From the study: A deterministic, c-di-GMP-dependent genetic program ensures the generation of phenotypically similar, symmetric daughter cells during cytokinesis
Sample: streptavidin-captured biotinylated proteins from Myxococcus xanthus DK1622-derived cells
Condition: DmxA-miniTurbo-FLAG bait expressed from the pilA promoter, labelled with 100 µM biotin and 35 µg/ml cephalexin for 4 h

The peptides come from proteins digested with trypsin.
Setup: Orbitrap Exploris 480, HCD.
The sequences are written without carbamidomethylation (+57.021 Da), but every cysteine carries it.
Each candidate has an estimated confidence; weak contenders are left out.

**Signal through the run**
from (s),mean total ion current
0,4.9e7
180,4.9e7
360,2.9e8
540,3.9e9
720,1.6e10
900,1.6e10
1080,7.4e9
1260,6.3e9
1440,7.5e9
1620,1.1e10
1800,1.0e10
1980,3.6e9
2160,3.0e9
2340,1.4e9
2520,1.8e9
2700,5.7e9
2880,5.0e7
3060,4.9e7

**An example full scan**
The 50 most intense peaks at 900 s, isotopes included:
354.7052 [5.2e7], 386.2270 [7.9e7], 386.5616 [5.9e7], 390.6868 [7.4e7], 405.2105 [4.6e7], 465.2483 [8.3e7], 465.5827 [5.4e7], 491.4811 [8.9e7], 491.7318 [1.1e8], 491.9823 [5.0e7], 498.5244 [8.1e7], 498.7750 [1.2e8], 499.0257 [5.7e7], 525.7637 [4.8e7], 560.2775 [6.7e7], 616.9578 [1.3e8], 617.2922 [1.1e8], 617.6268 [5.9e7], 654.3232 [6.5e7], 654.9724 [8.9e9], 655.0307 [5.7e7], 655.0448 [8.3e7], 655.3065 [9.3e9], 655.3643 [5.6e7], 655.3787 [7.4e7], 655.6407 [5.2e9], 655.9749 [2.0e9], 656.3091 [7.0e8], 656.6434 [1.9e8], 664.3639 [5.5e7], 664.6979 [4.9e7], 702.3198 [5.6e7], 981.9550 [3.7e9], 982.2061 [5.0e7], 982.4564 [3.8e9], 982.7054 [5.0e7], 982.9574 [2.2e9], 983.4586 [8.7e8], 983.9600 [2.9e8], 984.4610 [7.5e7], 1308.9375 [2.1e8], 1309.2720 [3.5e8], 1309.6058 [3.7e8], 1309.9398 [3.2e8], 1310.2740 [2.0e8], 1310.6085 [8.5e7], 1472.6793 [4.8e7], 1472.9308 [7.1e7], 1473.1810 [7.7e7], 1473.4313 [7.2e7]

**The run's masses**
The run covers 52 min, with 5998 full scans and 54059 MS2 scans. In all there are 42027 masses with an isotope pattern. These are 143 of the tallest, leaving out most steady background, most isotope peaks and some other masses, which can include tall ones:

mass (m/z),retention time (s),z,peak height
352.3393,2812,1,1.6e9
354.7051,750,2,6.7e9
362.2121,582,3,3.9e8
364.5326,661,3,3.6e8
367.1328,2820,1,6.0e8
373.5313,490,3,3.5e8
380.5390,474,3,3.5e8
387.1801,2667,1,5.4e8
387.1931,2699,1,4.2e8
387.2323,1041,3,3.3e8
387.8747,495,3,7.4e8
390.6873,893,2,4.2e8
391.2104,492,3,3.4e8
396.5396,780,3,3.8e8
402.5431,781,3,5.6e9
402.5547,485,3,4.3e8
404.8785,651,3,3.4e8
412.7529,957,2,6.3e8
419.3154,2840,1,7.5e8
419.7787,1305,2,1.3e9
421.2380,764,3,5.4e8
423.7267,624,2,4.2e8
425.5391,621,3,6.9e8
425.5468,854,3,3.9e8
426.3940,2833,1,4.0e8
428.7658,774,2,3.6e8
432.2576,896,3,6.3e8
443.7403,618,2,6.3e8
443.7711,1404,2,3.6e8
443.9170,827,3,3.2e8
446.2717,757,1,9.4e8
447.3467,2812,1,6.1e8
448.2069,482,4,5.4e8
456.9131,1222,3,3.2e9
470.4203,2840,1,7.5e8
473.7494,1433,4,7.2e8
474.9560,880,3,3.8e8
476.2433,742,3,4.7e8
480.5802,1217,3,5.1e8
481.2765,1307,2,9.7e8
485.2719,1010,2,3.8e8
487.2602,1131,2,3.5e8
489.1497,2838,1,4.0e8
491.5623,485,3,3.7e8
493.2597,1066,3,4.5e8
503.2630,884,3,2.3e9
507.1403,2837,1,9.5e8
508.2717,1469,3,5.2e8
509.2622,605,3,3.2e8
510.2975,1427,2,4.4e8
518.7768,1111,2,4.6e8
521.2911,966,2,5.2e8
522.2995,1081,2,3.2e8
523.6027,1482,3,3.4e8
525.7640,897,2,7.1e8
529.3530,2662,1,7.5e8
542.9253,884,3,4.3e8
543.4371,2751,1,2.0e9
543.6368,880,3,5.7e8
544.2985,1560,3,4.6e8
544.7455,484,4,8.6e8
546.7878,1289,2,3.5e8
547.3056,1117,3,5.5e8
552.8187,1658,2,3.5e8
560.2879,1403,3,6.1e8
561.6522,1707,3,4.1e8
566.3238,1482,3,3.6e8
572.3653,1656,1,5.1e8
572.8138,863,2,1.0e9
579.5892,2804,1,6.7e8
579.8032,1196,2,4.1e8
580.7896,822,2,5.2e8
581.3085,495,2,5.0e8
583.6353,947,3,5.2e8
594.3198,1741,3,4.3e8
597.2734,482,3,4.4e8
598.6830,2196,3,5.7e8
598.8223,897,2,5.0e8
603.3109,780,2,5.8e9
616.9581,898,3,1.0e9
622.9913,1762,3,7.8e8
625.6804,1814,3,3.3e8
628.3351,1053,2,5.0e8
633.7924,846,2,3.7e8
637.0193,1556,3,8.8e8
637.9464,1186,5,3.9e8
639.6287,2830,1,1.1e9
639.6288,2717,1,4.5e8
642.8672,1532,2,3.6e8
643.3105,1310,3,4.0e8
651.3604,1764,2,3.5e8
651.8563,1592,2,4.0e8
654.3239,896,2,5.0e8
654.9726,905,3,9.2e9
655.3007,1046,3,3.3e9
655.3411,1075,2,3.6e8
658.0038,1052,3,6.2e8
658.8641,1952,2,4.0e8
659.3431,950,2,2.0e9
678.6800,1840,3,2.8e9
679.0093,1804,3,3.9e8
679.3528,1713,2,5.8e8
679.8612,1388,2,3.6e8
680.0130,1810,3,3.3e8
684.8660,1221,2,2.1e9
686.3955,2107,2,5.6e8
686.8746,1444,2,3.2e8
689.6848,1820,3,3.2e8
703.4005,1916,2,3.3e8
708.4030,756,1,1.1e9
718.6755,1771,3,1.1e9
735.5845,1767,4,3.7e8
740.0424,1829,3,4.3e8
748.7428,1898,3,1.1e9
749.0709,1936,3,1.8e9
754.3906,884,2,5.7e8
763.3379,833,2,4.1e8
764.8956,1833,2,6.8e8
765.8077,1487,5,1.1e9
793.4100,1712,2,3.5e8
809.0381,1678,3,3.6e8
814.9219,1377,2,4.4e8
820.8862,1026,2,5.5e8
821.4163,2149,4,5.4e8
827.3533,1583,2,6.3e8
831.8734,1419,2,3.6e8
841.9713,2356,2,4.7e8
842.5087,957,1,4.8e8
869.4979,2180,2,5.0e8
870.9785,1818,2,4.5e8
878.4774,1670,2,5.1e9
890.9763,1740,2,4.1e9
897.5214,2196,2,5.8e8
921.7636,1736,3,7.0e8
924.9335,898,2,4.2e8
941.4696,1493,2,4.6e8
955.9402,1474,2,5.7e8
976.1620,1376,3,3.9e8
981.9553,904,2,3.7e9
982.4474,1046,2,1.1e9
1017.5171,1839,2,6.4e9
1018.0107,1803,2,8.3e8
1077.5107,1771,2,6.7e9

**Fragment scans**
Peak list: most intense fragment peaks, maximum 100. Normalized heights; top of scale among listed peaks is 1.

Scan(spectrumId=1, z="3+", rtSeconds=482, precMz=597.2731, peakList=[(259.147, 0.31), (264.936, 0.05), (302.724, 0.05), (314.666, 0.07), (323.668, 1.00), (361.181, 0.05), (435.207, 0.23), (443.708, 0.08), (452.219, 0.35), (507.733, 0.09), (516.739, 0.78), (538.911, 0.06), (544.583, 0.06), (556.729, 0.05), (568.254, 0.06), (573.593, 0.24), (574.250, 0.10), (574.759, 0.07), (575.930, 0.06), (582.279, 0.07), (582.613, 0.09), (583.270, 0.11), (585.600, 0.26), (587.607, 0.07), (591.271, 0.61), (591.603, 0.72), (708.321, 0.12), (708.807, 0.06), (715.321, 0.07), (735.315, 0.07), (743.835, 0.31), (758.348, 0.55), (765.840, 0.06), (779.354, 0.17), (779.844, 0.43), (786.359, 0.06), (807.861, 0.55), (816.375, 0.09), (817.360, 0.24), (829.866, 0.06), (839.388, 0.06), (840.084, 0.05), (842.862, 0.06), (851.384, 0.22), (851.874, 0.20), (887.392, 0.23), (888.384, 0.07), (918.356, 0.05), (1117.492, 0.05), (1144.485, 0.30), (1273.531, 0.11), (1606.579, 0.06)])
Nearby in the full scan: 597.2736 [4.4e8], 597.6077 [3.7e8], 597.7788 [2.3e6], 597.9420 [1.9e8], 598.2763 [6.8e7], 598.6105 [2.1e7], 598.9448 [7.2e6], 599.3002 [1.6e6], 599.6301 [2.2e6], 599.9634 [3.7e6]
Peak annotations: 323.668 y5++, 516.739 y8++, 591.603 prec-NH3+++, 591.271 prec-H2O+++, 807.861 y14-NH3++, 758.348 b8, 779.844 b14++, 452.219 y7++, 259.147 y4++, 743.835 y12-NH3++, 1144.485 b11, 573.593 y15+++, 887.392 b9, 851.384 y15-NH3++, 779.354 y13-NH3++, 708.321 y11-NH3++, 1273.531 b12, 574.250 y9++, 507.733 y8-H2O++, 816.375 y14++, 443.708 y7-NH3++, 715.321 b13++, 314.666 y5-H2O++, 544.583 y14+++, 361.181 y3
Top candidate: ASGAAERDEQEEREGR
How sure: very high

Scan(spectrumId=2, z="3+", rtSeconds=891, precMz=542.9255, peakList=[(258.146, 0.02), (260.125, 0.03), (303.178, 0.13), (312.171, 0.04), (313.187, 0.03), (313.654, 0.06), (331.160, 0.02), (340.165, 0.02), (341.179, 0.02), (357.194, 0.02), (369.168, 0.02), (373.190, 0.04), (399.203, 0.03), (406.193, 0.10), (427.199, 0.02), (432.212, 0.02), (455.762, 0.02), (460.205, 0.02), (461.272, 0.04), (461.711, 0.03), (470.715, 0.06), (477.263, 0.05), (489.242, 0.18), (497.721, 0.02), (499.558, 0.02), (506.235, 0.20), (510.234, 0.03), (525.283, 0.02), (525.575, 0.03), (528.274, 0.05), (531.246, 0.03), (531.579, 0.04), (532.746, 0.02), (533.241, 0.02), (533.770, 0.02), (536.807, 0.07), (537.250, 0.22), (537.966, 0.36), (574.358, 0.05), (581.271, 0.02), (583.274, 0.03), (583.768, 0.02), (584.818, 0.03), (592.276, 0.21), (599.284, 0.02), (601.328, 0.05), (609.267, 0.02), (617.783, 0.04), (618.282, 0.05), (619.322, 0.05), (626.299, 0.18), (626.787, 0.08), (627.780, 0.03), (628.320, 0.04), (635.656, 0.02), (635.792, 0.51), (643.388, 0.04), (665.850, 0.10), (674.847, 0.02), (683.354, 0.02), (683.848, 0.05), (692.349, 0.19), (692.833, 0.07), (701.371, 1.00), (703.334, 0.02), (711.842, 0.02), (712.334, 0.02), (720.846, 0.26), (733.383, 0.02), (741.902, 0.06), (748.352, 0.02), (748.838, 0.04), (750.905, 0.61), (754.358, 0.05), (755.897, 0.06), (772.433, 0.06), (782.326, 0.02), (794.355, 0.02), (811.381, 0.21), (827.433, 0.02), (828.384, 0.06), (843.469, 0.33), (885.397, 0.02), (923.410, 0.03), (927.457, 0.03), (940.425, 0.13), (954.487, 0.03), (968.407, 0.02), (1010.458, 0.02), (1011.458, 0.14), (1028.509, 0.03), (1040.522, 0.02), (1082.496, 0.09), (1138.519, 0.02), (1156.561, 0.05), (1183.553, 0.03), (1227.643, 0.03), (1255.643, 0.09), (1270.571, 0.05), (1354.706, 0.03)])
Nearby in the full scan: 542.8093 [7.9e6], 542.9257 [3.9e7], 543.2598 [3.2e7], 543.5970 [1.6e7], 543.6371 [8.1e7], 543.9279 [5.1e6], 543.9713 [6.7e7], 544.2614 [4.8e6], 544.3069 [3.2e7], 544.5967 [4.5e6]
Peak annotations: 635.792 y12++, 720.846 y14++, 537.250 prec-NH3+++, 592.276 y11++, 811.381 y7, 506.235 y9++, 489.242 y4, 626.299 y5, 1011.458 y9, 940.425 y8, 303.178 y2, 406.193 y7++, 1082.496 y10, 626.787 y12-H2O++, 470.715 y8++, 313.654 y5++, 1270.571 y12, 754.358 y6, 461.711 y8-H2O++, 1183.553 y11, 260.125 int(STA), 583.274 y11-H2O++, 369.168 y6-NH3++, 533.241 y10-NH3++, 711.842 y14-H2O++, 712.334 y14-NH3++, 331.160 int(STAA), 583.768 y11-NH3++, 609.267 y5-NH3, 357.194 b3, 794.355 y7-NH3, 532.746 y10-H2O++, 1138.519 b11, 258.146 int(GIS), 497.721 y9-NH3++
Top candidate: WGISTAAEGQHGEQR
How sure: very high

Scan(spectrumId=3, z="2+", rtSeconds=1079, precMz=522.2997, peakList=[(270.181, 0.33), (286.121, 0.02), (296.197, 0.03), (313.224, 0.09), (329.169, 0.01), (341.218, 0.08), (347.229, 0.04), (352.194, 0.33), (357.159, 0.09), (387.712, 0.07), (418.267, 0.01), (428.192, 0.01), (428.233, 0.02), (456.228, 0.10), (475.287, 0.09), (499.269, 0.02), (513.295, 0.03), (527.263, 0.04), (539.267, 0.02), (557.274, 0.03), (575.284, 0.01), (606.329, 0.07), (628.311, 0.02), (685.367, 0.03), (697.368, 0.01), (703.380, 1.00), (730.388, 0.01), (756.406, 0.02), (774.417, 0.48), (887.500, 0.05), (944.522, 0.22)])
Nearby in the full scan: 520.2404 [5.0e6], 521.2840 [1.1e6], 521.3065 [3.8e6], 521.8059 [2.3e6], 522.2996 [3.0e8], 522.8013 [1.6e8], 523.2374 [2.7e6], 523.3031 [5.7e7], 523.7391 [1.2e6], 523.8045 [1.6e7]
Peak annotations: 703.380 y7, 774.417 y8, 270.181 b3, 352.194 y7++, 944.522 y10, 456.228 int(PMGAV), 313.224 a4, 475.287 y5, 357.159 int(APMG), 341.218 b4, 606.329 y6, 387.712 y8++, 887.500 y9, 347.229 y3, 557.274 int(PMGAVT), 685.367 y7-H2O, 513.295 prec-H2O++, 286.121 int(PMG), 756.406 y8-H2O, 418.267 y4, 697.368 b8
Top candidate: VGIAPMGAVTK
How sure: very high

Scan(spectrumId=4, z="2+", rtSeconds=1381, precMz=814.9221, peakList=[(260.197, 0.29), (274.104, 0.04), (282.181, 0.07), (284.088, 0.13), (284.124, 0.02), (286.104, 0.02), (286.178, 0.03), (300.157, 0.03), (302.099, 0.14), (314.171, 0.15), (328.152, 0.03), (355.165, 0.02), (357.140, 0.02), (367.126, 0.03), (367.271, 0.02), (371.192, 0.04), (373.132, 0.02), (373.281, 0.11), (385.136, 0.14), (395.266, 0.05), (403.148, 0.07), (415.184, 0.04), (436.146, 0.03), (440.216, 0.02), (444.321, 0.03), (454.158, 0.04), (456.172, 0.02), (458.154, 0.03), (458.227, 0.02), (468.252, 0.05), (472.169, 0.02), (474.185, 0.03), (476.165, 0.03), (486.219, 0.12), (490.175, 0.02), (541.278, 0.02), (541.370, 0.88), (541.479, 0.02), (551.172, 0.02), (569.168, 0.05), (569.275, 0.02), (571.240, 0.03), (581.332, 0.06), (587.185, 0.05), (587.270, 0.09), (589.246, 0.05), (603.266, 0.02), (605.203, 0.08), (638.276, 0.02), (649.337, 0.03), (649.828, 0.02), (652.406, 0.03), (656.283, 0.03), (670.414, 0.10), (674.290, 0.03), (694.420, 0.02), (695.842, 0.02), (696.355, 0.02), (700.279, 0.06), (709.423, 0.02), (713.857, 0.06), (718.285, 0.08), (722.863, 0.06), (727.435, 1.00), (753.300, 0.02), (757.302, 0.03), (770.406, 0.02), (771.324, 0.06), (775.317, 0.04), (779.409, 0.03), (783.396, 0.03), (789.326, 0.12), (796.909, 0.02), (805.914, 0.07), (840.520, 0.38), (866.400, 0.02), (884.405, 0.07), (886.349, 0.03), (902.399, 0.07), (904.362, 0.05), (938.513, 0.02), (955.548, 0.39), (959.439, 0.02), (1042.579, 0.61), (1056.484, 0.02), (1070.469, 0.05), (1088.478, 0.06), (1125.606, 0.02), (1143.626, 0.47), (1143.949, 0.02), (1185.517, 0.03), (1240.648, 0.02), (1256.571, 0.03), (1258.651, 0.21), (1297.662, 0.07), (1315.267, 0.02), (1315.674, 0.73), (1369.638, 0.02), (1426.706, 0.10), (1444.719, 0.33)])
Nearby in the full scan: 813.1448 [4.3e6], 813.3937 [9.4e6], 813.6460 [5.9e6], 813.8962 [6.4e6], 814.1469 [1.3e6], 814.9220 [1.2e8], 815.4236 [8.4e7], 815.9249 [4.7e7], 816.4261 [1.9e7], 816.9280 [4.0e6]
Peak annotations: 727.435 y7, 541.370 y5, 1315.674 y13, 1042.579 y10, 1143.626 y11, 955.548 y9, 840.520 y8, 1444.719 y14, 260.197 y2, 1258.651 y12, 314.171 b3, 302.099 int(EGD), 284.088 int(EGD-H2O), 789.326 b8, 486.219 b5, 373.281 y3, 670.414 y6, 1426.706 y14-H2O, 587.270 b6, 805.914 prec-H2O++, 403.148 int(EGDT), 884.405 b9-H2O, 1297.662 y13-H2O, 282.181 int(PAI), 722.863 y14++, 1088.478 b11, 771.324 b8-H2O, 713.857 y14-H2O++, 395.266 int(PAIL), 1070.469 b11-H2O, 274.104 int(GDT), 371.192 b4, 415.184 int(LEGD), 300.157 int(LEG), 444.321 y4, 779.409 y15++, 649.337 y13-H2O++, 652.406 y6-H2O, 1185.517 b12, 1256.571 b13, 286.178 a3, 656.283 b7-H2O, 959.439 b10, 770.406 y15-H2O++, 709.423 y7-H2O, 458.227 a5, 1369.638 b14, 284.124 int(GEP), 1125.606 y11-H2O, 1240.648 y12-H2O, 649.828 y13-NH3++, 938.513 y9-NH3
Top candidate: ALEGDTSDIGEPAILK
How sure: very high

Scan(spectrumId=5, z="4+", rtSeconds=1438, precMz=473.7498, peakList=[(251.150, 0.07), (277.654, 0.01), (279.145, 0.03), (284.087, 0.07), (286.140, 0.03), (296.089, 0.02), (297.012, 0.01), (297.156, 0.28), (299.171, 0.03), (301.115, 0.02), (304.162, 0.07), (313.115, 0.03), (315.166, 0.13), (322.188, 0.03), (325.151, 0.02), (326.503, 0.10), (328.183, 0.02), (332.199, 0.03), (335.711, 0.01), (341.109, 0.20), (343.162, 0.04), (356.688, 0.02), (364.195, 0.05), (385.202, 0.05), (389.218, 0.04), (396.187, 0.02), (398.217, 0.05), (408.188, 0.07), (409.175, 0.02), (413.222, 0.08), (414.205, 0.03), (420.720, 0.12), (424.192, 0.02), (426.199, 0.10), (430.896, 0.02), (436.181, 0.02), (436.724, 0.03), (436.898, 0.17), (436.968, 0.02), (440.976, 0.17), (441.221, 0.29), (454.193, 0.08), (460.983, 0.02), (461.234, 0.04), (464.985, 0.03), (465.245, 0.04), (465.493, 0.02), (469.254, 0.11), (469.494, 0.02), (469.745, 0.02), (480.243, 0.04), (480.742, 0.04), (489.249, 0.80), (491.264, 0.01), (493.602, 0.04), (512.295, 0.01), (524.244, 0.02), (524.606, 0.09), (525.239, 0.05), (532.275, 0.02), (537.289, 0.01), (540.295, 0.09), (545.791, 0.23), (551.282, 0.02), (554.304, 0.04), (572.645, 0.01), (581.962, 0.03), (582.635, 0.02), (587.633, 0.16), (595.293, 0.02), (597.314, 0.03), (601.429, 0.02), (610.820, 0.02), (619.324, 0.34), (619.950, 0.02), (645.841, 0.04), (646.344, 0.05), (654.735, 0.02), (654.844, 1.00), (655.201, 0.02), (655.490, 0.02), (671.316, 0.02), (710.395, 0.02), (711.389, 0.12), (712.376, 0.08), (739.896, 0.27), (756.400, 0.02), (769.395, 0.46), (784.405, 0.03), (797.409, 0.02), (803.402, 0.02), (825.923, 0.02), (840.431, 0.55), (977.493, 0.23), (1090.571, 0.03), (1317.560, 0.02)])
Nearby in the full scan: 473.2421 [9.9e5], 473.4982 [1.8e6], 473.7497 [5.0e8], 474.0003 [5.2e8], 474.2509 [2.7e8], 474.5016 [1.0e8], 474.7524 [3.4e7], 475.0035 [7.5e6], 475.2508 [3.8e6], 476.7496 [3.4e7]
Peak annotations: 654.844 y12++, 489.249 y9++, 840.431 y8, 769.395 y7, 619.324 b13++, 441.221 y3, 739.896 y14++, 977.493 y9, 545.791 y10++, 436.898 y12+++, 420.720 y8++, 711.389 y13++, 469.254 int(AFIH), 326.503 y9+++, 454.193 b5-NH3, 712.376 y6, 413.222 y11+++, 251.150 int(IH), 304.162 y2, 385.202 y7++, 398.217 int(FIH), 646.344 y12-H2O++ M+1, 364.195 y10+++, 493.602 y14+++, 554.304 y4, 480.742 y9-NH3++, 480.243 y9-H2O++, 645.841 y12-H2O++, 389.218 int(GLAF), 343.162 int(GDGL), 286.140 int(DGL), 784.405 b8-H2O, 322.188 int(IHA), 1090.571 y10, 332.199 int(LAF), 299.171 b3, 825.923 y16++, 301.115 int(QGD), 797.409 y15++, 469.745 prec-NH3++++ M+1, 424.192 y3-NH3, 396.187 b4-H2O, 328.183 y5++, 469.494 prec-NH3++++, 610.820 y11-NH3++, 356.688 y6++, 277.654 y4++
Top candidate: LQGDGLAFIHAGGTLHER
How sure: very high

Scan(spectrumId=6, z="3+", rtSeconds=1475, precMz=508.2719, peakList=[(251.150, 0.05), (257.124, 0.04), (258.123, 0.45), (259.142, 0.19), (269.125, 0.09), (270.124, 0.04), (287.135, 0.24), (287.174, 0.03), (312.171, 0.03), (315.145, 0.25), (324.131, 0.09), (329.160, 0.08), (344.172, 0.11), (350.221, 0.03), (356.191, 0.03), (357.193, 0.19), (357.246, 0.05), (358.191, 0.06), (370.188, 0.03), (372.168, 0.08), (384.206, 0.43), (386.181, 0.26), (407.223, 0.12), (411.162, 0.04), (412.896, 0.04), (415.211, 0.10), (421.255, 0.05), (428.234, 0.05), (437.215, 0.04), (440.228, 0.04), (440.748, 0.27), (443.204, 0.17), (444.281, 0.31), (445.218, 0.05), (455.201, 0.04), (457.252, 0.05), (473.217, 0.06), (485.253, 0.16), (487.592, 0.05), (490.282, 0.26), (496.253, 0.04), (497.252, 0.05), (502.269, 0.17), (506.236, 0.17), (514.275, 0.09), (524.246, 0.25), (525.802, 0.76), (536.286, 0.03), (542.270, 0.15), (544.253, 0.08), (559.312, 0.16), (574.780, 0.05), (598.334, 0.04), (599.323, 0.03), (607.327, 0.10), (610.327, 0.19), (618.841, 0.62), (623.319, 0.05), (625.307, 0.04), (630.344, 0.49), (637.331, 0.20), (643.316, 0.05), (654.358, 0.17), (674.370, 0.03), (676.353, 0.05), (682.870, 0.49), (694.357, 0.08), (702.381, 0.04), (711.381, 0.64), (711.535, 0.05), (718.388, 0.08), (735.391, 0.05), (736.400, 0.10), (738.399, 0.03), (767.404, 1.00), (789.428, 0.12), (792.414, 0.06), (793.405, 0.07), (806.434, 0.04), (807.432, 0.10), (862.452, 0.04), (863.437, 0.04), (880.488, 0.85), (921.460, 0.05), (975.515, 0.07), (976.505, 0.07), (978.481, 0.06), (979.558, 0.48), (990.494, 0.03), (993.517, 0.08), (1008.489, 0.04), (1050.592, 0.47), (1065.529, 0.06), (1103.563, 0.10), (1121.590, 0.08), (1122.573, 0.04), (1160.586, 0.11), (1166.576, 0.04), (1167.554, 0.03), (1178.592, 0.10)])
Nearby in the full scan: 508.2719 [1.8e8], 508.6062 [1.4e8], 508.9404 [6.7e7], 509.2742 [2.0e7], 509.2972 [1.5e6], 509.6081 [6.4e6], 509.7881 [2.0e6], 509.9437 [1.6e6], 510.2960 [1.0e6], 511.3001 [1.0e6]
Peak annotations: 767.404 y7, 880.488 y8, 525.802 y10++, 711.381 y14++, 618.841 y11++, 682.870 y13++, 630.344 y6, 979.558 y9, 1050.592 y10, 258.123 int(AW), 384.206 y7++, 444.281 y4, 440.748 y8++, 386.181 int(GAWA), 490.282 y9++, 315.145 int(GAW), 287.135 b4, 259.142 a4, 357.193 int(WAV), 610.327 y11-NH3++, 654.358 y12++, 502.269 prec-H2O+++, 559.312 y5, 324.131 int(HAD), 269.125 b4-H2O, 544.253 b6, 372.168 int(GGAW), 329.160 int(AWA), 473.217 b5, 421.255 int(AVIH), 574.780 b12-H2O++, 643.316 b7, 251.150 int(IH), 357.246 y3, 445.218 a5, 455.201 b5-H2O, 625.307 b7-H2O, 411.162 int(HADS), 437.215 int(IHAD), 702.381 y14-H2O++, 350.221 int(VIH), 738.399 b8-H2O
Top candidate: TGGAWAVIHADSLPK
How sure: very high

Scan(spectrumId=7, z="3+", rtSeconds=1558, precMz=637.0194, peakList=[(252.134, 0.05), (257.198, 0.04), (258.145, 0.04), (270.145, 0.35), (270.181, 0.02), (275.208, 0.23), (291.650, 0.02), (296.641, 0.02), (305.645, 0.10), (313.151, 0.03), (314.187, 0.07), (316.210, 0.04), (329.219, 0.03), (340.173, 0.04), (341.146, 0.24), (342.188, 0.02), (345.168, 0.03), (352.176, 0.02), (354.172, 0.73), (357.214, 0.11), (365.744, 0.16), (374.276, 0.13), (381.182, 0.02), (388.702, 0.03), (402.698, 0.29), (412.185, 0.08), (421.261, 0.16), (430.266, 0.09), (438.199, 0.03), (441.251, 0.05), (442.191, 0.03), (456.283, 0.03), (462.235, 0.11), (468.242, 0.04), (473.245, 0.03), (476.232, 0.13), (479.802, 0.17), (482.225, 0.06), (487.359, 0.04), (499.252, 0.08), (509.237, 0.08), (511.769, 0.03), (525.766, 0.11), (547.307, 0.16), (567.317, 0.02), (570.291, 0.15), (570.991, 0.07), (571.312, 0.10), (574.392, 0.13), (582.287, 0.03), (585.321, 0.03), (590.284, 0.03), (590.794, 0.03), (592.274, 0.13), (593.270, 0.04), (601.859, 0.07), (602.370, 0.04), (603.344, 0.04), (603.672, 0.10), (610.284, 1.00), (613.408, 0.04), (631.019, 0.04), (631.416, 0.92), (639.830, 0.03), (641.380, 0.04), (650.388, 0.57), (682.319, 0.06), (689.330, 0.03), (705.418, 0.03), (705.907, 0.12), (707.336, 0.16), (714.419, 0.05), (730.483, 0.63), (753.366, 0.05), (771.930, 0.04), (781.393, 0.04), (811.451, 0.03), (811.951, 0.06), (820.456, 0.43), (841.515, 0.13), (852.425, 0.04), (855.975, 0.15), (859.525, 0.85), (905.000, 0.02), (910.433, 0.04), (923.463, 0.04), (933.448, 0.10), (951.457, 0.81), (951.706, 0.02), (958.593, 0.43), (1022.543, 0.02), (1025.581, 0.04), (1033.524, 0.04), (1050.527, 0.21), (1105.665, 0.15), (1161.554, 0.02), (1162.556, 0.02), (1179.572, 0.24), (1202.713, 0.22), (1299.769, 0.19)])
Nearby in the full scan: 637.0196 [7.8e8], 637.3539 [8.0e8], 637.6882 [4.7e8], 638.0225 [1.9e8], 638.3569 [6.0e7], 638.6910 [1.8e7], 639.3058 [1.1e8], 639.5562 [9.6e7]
Peak annotations: 610.284 b6, 631.416 y6, 859.525 y8, 951.457 b9, 730.483 y7, 650.388 y12++, 820.456 y15++, 958.593 y9, 270.145 b3, 341.146 int(PDQ), 1179.572 b11, 275.208 y2, 1202.713 y11, 1050.527 b10, 1299.769 y12, 479.802 y9++, 707.336 b7, 547.307 y15+++, 421.261 y8-H2O++, 365.744 y7++, 855.975 y16++, 1105.665 y10, 570.291 int(PPFVE), 574.392 y5, 374.276 y3, 592.274 b6-H2O, 841.515 y8-H2O, 705.907 y13-NH3++, 357.214 int(VGSI), 933.448 b9-H2O, 430.266 y8++, 509.237 int(PAPDQ), 412.185 int(APDQ), 601.859 y11++, 482.225 b5, 682.319 int(PDQPPF), 811.951 y15-NH3++, 714.419 y13++, 252.134 b3-H2O, 441.251 int(PPFV), 771.930 y14++, 613.408 y6-H2O, 258.145 int(GSI), 487.359 y4, 631.019 prec-H2O+++, 641.380 y12-H2O++, 316.210 y6++, 257.198 y2-H2O, 923.463 a9, 705.418 y13-H2O++, 811.451 y15-H2O++, 689.330 b7-H2O, 438.199 int(PDQP), 582.287 a6, 1162.556 b11-H2O M+1, 1161.554 b11-H2O
Top candidate: TPAPDQPPFVEVGSIVKK
How sure: low
Competing matches: PTAPDQPPFVEVGSIVKK, very low
Two adjacent residues could be the other way round.

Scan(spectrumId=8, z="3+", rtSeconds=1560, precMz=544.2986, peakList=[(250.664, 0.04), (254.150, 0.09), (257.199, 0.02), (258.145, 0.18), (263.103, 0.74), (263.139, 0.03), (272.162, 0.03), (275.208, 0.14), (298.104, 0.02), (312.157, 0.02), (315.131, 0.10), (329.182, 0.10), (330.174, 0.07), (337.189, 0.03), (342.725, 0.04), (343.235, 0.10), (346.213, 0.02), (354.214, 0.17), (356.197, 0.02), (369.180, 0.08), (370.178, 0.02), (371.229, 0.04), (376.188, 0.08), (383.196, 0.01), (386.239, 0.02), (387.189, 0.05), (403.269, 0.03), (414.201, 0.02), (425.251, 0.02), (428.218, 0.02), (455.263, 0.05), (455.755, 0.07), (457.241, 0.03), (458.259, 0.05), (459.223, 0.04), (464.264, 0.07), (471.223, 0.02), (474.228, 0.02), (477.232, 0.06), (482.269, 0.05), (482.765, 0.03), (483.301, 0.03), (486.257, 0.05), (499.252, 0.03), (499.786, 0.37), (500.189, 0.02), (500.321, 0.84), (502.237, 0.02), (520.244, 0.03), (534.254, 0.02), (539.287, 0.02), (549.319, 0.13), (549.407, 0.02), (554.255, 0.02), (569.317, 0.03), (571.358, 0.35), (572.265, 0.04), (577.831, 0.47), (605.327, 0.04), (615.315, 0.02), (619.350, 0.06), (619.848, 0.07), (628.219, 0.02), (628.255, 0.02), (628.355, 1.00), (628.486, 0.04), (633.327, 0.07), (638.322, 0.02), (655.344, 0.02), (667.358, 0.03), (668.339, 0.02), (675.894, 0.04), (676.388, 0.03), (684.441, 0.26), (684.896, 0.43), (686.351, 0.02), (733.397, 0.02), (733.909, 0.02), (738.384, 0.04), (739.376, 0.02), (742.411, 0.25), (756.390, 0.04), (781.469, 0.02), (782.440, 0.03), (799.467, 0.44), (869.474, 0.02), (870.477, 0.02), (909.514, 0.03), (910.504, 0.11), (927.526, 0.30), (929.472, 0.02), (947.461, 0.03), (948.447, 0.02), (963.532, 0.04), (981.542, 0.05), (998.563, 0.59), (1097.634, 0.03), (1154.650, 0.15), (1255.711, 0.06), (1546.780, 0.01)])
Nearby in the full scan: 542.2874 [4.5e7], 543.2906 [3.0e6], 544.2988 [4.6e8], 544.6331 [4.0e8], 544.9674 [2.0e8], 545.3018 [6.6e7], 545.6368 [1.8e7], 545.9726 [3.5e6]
Peak annotations: 628.355 y12++, 500.321 y4, 263.103 b2, 998.563 y9, 577.831 y11++, 799.467 y7, 684.896 y13++, 499.786 y9++, 571.358 y5, 927.526 y8, 684.441 y6, 742.411 y14++, 258.145 int(TGV), 354.214 int(PQK), 1154.650 y11, 275.208 y2, 549.319 y10++, 910.504 y8-NH3, 329.182 int(TGVA), 315.131 int(AQD), 254.150 int(ITG-H2O), 376.188 b3, 619.848 y12-NH3++, 633.327 b6, 455.755 y8-NH3++, 464.264 y8++, 1255.711 y12, 477.232 b4, 619.350 y12-H2O++, 455.263 y8-H2O++, 387.189 int(DITG), 981.542 y9-NH3, 675.894 y13-H2O++, 250.664 y4++, 342.725 y6++, 605.327 a6, 371.229 int(ITGV), 459.223 b4-H2O, 676.388 y13-NH3++, 1097.634 y10, 272.162 int(ITG), 909.514 y8-H2O, 569.317 y11-NH3++, 782.440 y7-NH3, 403.269 y3, 615.315 b6-H2O, 425.251 int(APQK), 414.201 int(VAQD), 386.239 y3-NH3, 428.218 int(AQDL), 733.397 y14-H2O++, 686.351 b7-H2O, 534.254 b5, 257.199 y2-H2O, 356.197 int(GVAQ)
Top candidate: FDITGVAQDLAPQKK
How sure: very high

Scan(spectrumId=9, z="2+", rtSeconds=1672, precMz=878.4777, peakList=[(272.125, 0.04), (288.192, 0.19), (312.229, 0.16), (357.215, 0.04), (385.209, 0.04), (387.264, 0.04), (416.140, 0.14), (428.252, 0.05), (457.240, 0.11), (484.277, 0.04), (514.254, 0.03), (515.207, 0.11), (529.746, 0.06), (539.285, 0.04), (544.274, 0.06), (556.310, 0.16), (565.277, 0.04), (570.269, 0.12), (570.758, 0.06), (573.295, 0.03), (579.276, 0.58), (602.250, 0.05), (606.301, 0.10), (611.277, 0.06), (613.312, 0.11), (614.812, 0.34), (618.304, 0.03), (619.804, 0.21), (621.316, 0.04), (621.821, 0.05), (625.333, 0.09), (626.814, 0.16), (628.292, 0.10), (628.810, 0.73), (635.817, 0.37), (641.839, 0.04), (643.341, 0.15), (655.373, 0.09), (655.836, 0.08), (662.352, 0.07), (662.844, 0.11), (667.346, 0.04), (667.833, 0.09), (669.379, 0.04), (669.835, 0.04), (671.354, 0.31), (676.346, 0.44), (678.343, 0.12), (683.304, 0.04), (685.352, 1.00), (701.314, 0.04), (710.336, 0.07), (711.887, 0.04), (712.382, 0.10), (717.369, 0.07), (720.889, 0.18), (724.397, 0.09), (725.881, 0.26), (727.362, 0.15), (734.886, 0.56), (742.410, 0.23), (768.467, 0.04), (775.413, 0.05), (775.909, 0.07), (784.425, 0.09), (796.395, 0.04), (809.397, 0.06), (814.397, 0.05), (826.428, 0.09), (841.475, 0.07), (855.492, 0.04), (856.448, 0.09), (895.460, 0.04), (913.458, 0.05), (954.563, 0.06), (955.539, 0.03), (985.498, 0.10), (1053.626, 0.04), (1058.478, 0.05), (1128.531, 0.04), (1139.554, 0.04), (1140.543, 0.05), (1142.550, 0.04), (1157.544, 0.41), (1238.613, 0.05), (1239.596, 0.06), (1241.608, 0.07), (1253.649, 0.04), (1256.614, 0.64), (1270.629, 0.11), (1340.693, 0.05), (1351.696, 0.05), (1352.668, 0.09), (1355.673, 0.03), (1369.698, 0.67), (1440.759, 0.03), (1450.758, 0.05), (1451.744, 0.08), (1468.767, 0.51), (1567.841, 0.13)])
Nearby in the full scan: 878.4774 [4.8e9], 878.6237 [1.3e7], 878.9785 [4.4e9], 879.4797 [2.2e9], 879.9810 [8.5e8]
Peak annotations: 685.352 b13++, 628.810 b12++, 1369.698 b13, 1256.614 b12, 579.276 b11++, 734.886 b14++, 1468.767 b14, 676.346 b13-H2O++, 1157.544 b11, 725.881 b14-H2O++, 742.410 b7, 619.804 b12-H2O++, 288.192 y3, 556.310 b5, 312.229 int(VLV), 643.341 b6, 416.140 int(NEGD), 1567.841 b15, 570.269 b11-H2O++, 457.240 int(KEAQ), 985.498 b9, 784.425 b15++, 724.397 b7-H2O, 856.448 b8, 1352.668 b13-NH3, 625.333 b6-H2O, 1451.744 b14-NH3, 775.909 b15-NH3++, 570.758 b11-NH3++, 1239.596 b12-NH3, 1351.696 b13-H2O, 775.413 b15-H2O++, 428.252 b4, 1238.613 b12-H2O, 1450.758 b14-H2O, 385.209 int(GDVL), 539.285 b5-NH3, 387.264 y4, 357.215 b3, 272.125 int(GDV)
Top candidate: VKEAQSVNEGDVLVVLG
How sure: very high

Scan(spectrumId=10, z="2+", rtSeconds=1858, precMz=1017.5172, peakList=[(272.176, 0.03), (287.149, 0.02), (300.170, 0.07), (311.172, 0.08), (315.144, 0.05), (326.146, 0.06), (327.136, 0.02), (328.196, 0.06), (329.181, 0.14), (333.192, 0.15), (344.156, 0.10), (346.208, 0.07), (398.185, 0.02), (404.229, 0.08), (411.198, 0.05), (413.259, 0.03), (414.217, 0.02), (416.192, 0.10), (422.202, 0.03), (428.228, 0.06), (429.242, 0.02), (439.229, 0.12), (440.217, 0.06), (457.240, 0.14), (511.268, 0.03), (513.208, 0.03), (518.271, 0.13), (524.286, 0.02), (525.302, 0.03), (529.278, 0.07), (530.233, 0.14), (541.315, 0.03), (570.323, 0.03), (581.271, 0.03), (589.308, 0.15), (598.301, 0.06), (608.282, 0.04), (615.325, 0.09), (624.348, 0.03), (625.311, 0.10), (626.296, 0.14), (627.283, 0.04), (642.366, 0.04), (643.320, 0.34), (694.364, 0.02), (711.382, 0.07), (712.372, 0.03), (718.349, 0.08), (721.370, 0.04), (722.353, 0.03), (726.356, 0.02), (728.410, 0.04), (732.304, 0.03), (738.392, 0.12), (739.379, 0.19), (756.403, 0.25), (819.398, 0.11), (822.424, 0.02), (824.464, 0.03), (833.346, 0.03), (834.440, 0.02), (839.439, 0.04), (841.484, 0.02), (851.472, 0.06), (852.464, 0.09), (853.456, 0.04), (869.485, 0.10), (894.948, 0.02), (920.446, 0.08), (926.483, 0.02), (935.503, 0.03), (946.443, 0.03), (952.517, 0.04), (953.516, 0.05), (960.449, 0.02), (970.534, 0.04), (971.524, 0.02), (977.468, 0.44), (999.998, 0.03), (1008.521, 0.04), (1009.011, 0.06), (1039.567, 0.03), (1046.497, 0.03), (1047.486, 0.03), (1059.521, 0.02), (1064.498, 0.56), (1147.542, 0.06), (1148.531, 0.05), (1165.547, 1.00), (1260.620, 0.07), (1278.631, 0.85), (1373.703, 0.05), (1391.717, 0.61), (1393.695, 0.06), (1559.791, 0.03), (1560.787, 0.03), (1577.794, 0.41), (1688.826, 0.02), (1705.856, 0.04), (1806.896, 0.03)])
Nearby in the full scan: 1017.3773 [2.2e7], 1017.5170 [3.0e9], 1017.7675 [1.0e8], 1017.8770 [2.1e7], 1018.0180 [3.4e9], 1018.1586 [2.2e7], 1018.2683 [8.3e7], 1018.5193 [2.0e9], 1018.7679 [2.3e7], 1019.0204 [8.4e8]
Peak annotations: 1165.547 y11, 1278.631 y12, 1391.717 y13, 1064.498 y10, 977.468 y9, 1577.794 y14, 643.320 b5, 756.403 b6, 739.379 b6-NH3, 333.192 y2, 589.308 y5, 329.181 b3, 457.240 b4, 530.233 int(NTQW), 626.296 b5-NH3, 518.271 y4, 738.392 b6-H2O, 439.229 b4-H2O, 819.398 y7, 416.192 int(TQW), 869.485 b7, 625.311 b5-H2O, 344.156 int(NTQ), 615.325 a5, 852.464 b7-NH3, 920.446 y8, 311.172 b3-H2O, 404.229 y3, 718.349 y6, 1260.620 y12-H2O, 300.170 int(WL), 529.278 int(TQWL), 326.146 int(NTQ-H2O), 1009.011 prec-NH3++, 428.228 int(QWL), 851.472 b7-H2O, 440.217 b4-NH3, 1147.542 y11-H2O, 315.144 int(QW), 1373.703 y13-H2O, 1148.531 y11-NH3, 953.516 b8-NH3, 728.410 a6, 1008.521 prec-H2O++, 952.517 b8-H2O, 970.534 b8, 1705.856 y15, 272.176 int(WL-CO), 1806.896 y16, 1560.787 y14-H2O M+1, 1046.497 y10-H2O, 1559.791 y14-H2O, 541.315 int(QWLL), 287.149 int(QW-CO), 894.948 y16-H2O++, 429.242 a4, 1688.826 y15-NH3, 960.449 y9-NH3
Top candidate: INTQWLLTSGTTEANAWK
How sure: very high

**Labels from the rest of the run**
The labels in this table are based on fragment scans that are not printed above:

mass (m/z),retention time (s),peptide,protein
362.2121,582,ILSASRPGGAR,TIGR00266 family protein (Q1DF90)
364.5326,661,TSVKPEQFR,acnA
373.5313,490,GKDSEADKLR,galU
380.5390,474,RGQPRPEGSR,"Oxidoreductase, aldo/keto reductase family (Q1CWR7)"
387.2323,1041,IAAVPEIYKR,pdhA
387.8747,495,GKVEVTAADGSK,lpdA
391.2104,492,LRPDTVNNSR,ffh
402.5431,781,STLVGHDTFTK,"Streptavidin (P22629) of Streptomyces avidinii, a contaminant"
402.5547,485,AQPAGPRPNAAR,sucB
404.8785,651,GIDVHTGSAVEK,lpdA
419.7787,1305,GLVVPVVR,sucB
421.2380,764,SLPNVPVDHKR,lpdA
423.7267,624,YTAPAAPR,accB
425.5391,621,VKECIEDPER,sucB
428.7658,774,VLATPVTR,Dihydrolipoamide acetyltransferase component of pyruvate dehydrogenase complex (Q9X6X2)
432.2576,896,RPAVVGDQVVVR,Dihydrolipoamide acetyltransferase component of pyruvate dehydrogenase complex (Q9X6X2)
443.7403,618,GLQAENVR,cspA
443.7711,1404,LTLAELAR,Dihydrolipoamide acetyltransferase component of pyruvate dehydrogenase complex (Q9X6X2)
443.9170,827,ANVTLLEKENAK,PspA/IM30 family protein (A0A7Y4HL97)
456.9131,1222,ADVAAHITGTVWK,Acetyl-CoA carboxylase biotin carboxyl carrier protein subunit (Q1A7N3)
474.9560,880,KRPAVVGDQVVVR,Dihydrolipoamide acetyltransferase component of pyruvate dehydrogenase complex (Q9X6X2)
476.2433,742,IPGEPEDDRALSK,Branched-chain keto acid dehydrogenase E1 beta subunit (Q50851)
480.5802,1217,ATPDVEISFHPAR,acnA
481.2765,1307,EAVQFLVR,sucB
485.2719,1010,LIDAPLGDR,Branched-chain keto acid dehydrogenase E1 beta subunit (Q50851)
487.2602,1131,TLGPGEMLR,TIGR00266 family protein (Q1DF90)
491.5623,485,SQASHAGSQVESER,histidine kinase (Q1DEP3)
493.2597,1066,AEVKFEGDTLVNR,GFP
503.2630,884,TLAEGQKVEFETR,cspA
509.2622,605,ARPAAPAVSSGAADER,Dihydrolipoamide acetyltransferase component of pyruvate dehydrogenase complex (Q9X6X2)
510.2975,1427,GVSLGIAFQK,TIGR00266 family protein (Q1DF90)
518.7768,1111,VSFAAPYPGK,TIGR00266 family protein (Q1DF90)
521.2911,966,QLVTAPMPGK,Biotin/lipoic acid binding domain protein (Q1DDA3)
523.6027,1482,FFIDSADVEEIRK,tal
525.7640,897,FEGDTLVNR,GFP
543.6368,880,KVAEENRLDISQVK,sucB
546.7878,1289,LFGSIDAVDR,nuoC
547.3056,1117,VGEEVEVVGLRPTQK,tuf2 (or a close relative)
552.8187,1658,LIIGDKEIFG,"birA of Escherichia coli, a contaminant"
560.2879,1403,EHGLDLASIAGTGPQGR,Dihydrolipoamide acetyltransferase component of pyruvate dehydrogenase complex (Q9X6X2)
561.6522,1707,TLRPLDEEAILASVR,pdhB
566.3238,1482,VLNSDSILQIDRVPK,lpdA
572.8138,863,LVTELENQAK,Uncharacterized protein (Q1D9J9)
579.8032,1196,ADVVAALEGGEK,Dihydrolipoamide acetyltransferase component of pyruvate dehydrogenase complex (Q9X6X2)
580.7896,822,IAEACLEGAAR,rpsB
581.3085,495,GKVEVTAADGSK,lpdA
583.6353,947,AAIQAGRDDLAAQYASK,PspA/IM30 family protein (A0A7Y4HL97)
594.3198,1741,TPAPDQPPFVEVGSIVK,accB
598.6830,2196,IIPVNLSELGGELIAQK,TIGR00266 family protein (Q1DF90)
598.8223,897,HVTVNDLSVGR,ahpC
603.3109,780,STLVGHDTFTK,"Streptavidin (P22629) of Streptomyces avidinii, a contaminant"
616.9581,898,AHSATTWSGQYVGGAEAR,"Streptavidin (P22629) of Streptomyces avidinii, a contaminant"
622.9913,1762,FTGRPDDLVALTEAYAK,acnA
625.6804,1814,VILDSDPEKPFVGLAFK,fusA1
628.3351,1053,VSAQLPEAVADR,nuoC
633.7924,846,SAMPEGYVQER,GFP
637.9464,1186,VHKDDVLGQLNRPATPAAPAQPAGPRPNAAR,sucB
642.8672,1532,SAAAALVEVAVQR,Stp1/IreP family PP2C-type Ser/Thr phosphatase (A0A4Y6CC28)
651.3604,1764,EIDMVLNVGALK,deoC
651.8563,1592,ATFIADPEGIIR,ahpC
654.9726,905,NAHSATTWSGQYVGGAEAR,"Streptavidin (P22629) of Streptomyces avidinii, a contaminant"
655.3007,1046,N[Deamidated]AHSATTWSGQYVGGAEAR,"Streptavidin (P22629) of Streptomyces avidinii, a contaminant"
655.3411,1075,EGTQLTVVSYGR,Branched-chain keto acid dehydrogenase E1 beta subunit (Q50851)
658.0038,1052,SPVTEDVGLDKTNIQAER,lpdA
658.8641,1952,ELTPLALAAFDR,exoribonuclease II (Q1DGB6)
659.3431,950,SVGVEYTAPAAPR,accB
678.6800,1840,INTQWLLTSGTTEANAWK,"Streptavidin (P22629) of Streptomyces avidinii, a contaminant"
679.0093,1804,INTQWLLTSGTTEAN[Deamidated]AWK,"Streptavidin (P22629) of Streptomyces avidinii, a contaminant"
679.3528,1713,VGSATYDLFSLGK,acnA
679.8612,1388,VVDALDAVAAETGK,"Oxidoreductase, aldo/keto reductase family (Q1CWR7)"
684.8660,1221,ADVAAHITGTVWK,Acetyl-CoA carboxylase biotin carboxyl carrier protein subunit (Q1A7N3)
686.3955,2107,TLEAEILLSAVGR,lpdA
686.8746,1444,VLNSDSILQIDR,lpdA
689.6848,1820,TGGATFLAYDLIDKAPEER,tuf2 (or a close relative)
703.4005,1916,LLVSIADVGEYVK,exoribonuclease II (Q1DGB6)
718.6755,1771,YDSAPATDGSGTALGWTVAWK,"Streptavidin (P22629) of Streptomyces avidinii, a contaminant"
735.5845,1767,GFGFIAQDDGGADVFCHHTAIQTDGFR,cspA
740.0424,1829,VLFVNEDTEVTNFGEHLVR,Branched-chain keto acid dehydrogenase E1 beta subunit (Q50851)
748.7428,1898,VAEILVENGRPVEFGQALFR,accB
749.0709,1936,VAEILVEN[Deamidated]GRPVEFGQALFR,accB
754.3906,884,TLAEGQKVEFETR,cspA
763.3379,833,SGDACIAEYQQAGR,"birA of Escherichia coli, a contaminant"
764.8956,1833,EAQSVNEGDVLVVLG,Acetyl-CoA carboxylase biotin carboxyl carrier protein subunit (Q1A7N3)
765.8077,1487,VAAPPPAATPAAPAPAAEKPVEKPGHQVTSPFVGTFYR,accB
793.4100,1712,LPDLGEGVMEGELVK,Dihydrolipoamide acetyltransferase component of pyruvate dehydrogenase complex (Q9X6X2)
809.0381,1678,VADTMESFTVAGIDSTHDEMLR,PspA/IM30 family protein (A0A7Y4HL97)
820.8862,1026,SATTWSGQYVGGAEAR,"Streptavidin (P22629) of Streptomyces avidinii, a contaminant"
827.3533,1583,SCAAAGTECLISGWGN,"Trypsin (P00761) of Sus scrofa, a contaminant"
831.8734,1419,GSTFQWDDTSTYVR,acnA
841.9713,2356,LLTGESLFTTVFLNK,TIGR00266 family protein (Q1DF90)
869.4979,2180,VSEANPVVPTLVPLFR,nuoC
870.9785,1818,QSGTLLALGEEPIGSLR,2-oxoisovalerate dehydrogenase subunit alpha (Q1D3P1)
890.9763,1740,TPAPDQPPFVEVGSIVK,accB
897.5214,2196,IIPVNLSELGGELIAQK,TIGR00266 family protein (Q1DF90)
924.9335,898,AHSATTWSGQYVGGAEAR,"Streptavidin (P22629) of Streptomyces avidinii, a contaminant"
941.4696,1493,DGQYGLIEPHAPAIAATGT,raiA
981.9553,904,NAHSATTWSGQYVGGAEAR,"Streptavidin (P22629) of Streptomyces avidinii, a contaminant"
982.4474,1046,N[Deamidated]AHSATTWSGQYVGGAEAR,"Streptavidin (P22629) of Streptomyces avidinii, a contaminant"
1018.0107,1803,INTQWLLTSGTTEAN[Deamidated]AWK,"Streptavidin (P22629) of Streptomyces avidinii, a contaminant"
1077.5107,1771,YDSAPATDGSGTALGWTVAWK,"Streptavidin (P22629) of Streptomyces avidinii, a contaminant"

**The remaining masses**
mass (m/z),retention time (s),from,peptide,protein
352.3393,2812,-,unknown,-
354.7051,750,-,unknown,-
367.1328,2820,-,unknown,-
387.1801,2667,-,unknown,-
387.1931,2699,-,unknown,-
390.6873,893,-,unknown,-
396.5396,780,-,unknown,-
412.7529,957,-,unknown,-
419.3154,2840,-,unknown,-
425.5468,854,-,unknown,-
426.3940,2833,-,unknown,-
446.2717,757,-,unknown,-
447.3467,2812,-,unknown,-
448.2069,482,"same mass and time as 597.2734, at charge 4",ASGAAERDEQEEREGR,rpsB
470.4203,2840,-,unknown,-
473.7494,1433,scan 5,LQGDGLAFIHAGGTLHER,TIGR00266 family protein (Q1DF90)
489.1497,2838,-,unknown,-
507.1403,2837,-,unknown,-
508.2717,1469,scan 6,TGGAWAVIHADSLPK,nuoC
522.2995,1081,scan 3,VGIAPMGAVTK,lpdA
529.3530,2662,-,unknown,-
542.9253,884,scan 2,WGISTAAEGQHGEQR,2-oxoisovalerate dehydrogenase subunit alpha (Q1D3P1)
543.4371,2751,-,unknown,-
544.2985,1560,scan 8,FDITGVAQDLAPQKK,acnA
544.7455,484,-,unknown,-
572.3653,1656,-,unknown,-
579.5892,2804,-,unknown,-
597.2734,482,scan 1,ASGAAERDEQEEREGR,rpsB
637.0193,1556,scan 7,TPAPDQPPFVEVGSIVKK (uncertain),"accB, if the peptide is right"
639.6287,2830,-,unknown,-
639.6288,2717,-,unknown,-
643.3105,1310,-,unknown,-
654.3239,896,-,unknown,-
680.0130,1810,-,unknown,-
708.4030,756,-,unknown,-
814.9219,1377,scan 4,ALEGDTSDIGEPAILK,tuf2 (or a close relative)
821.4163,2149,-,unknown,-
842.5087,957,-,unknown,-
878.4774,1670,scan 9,VKEAQSVNEGDVLVVLG,Acetyl-CoA carboxylase biotin carboxyl carrier protein subunit (Q1A7N3)
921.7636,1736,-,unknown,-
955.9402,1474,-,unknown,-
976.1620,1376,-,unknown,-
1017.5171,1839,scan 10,INTQWLLTSGTTEANAWK,"Streptavidin (P22629) of Streptomyces avidinii, a contaminant"

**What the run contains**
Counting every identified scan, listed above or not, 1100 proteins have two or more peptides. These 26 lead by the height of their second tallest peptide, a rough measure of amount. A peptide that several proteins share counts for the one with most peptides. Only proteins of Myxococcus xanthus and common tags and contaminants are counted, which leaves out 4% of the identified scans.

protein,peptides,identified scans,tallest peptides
"Streptavidin (P22629, Streptomyces avidinii), a common contaminant",60,1333,9.2e9 7.2e9 6.7e9
"Acetyl-CoA carboxylase biotin carboxyl carrier protein subunit (BHS09_27985, Q1A7N3)",11,282,5.1e9 3.2e9 6.8e8
"Biotin carboxyl carrier protein of acetyl-CoA carboxylase (accB, Q1D0B8)",62,304,4.1e9 2.0e9 1.8e9
"Dihydrolipoyllysine-residue succinyltransferase component of 2-oxoglutarate dehydrogenase complex (sucB, Q1CZK2)",58,432,1.3e9 9.7e8 6.9e8
"Trypsin (P00761, Sus scrofa), a common contaminant",18,141,8.7e9 6.3e8 1.8e8
"Cold-shock protein (cspA, Q9ZFK9)",13,99,2.3e9 6.3e8 3.7e8
"Dihydrolipoyl dehydrogenase (lpdA, Q1D4M9)",55,434,7.4e8 6.2e8 5.6e8
Dihydrolipoamide acetyltransferase component of pyruvate dehydrogenase complex (Q9X6X2),42,305,6.3e8 6.1e8 4.1e8
"Aconitate hydratase (acnA, Q1DCK3)",79,620,7.8e8 5.8e8 5.1e8
"TIGR00266 family protein (MXAN_0412, Q1DF90)",49,288,7.2e8 5.8e8 4.7e8
"Green fluorescent protein (GFP, P42212, Aequorea victoria)",22,139,7.1e8 5.5e8 4.5e8
"NADH-quinone oxidoreductase subunit C (nuoC, A0A4Y6CT84)",34,149,5.2e8 5.0e8 5.0e8
"Elongation factor Tu 2 (tuf2, Q1D776) (or a close relative)",63,343,5.5e8 4.4e8 3.2e8
"Small ribosomal subunit protein uS2 (rpsB, Q1D1H9)",31,118,5.2e8 4.4e8 1.7e8
"2-oxoisovalerate dehydrogenase subunit alpha (MXAN_4564, Q1D3P1)",35,239,4.5e8 4.3e8 2.9e8
Branched-chain keto acid dehydrogenase E1 beta subunit (Q50851),29,193,4.7e8 4.3e8 3.8e8
"Alkyl hydroperoxide reductase C (ahpC, Q1DC07)",27,86,5.0e8 4.0e8 2.4e8
"PspA/IM30 family protein (HNV28_16250, A0A7Y4HL97)",35,234,5.2e8 3.6e8 3.2e8
"Oxidoreductase, aldo/keto reductase family (MXAN_7043, Q1CWR7)",31,157,3.6e8 3.5e8 2.1e8
"Bifunctional ligase/repressor BirA (birA, P06709, Escherichia coli), a common contaminant",28,100,4.1e8 3.5e8 3.5e8
"exoribonuclease II (MXAN_0024, Q1DGB6)",47,215,4.0e8 3.3e8 3.0e8
"Pyruvate dehydrogenase beta subunit (pdhB, Q6ZZC5)",20,104,4.1e8 3.1e8 2.7e8
"Keratin, type II cytoskeletal 1 (KRT1, P04264, Homo sapiens), a common contaminant",50,200,3.0e8 3.0e8 1.9e8
"NADH-quinone oxidoreductase subunit D (nuoD, Q1D8S7)",38,180,3.1e8 3.0e8 2.9e8
"Acetyltransferase component of pyruvate dehydrogenase complex (pdhC, Q1D8Y6)",32,114,3.1e8 2.9e8 2.5e8
"Biotin/lipoic acid binding domain protein (MXAN_1110, Q1DDA3)",19,94,5.2e8 2.9e8 2.3e8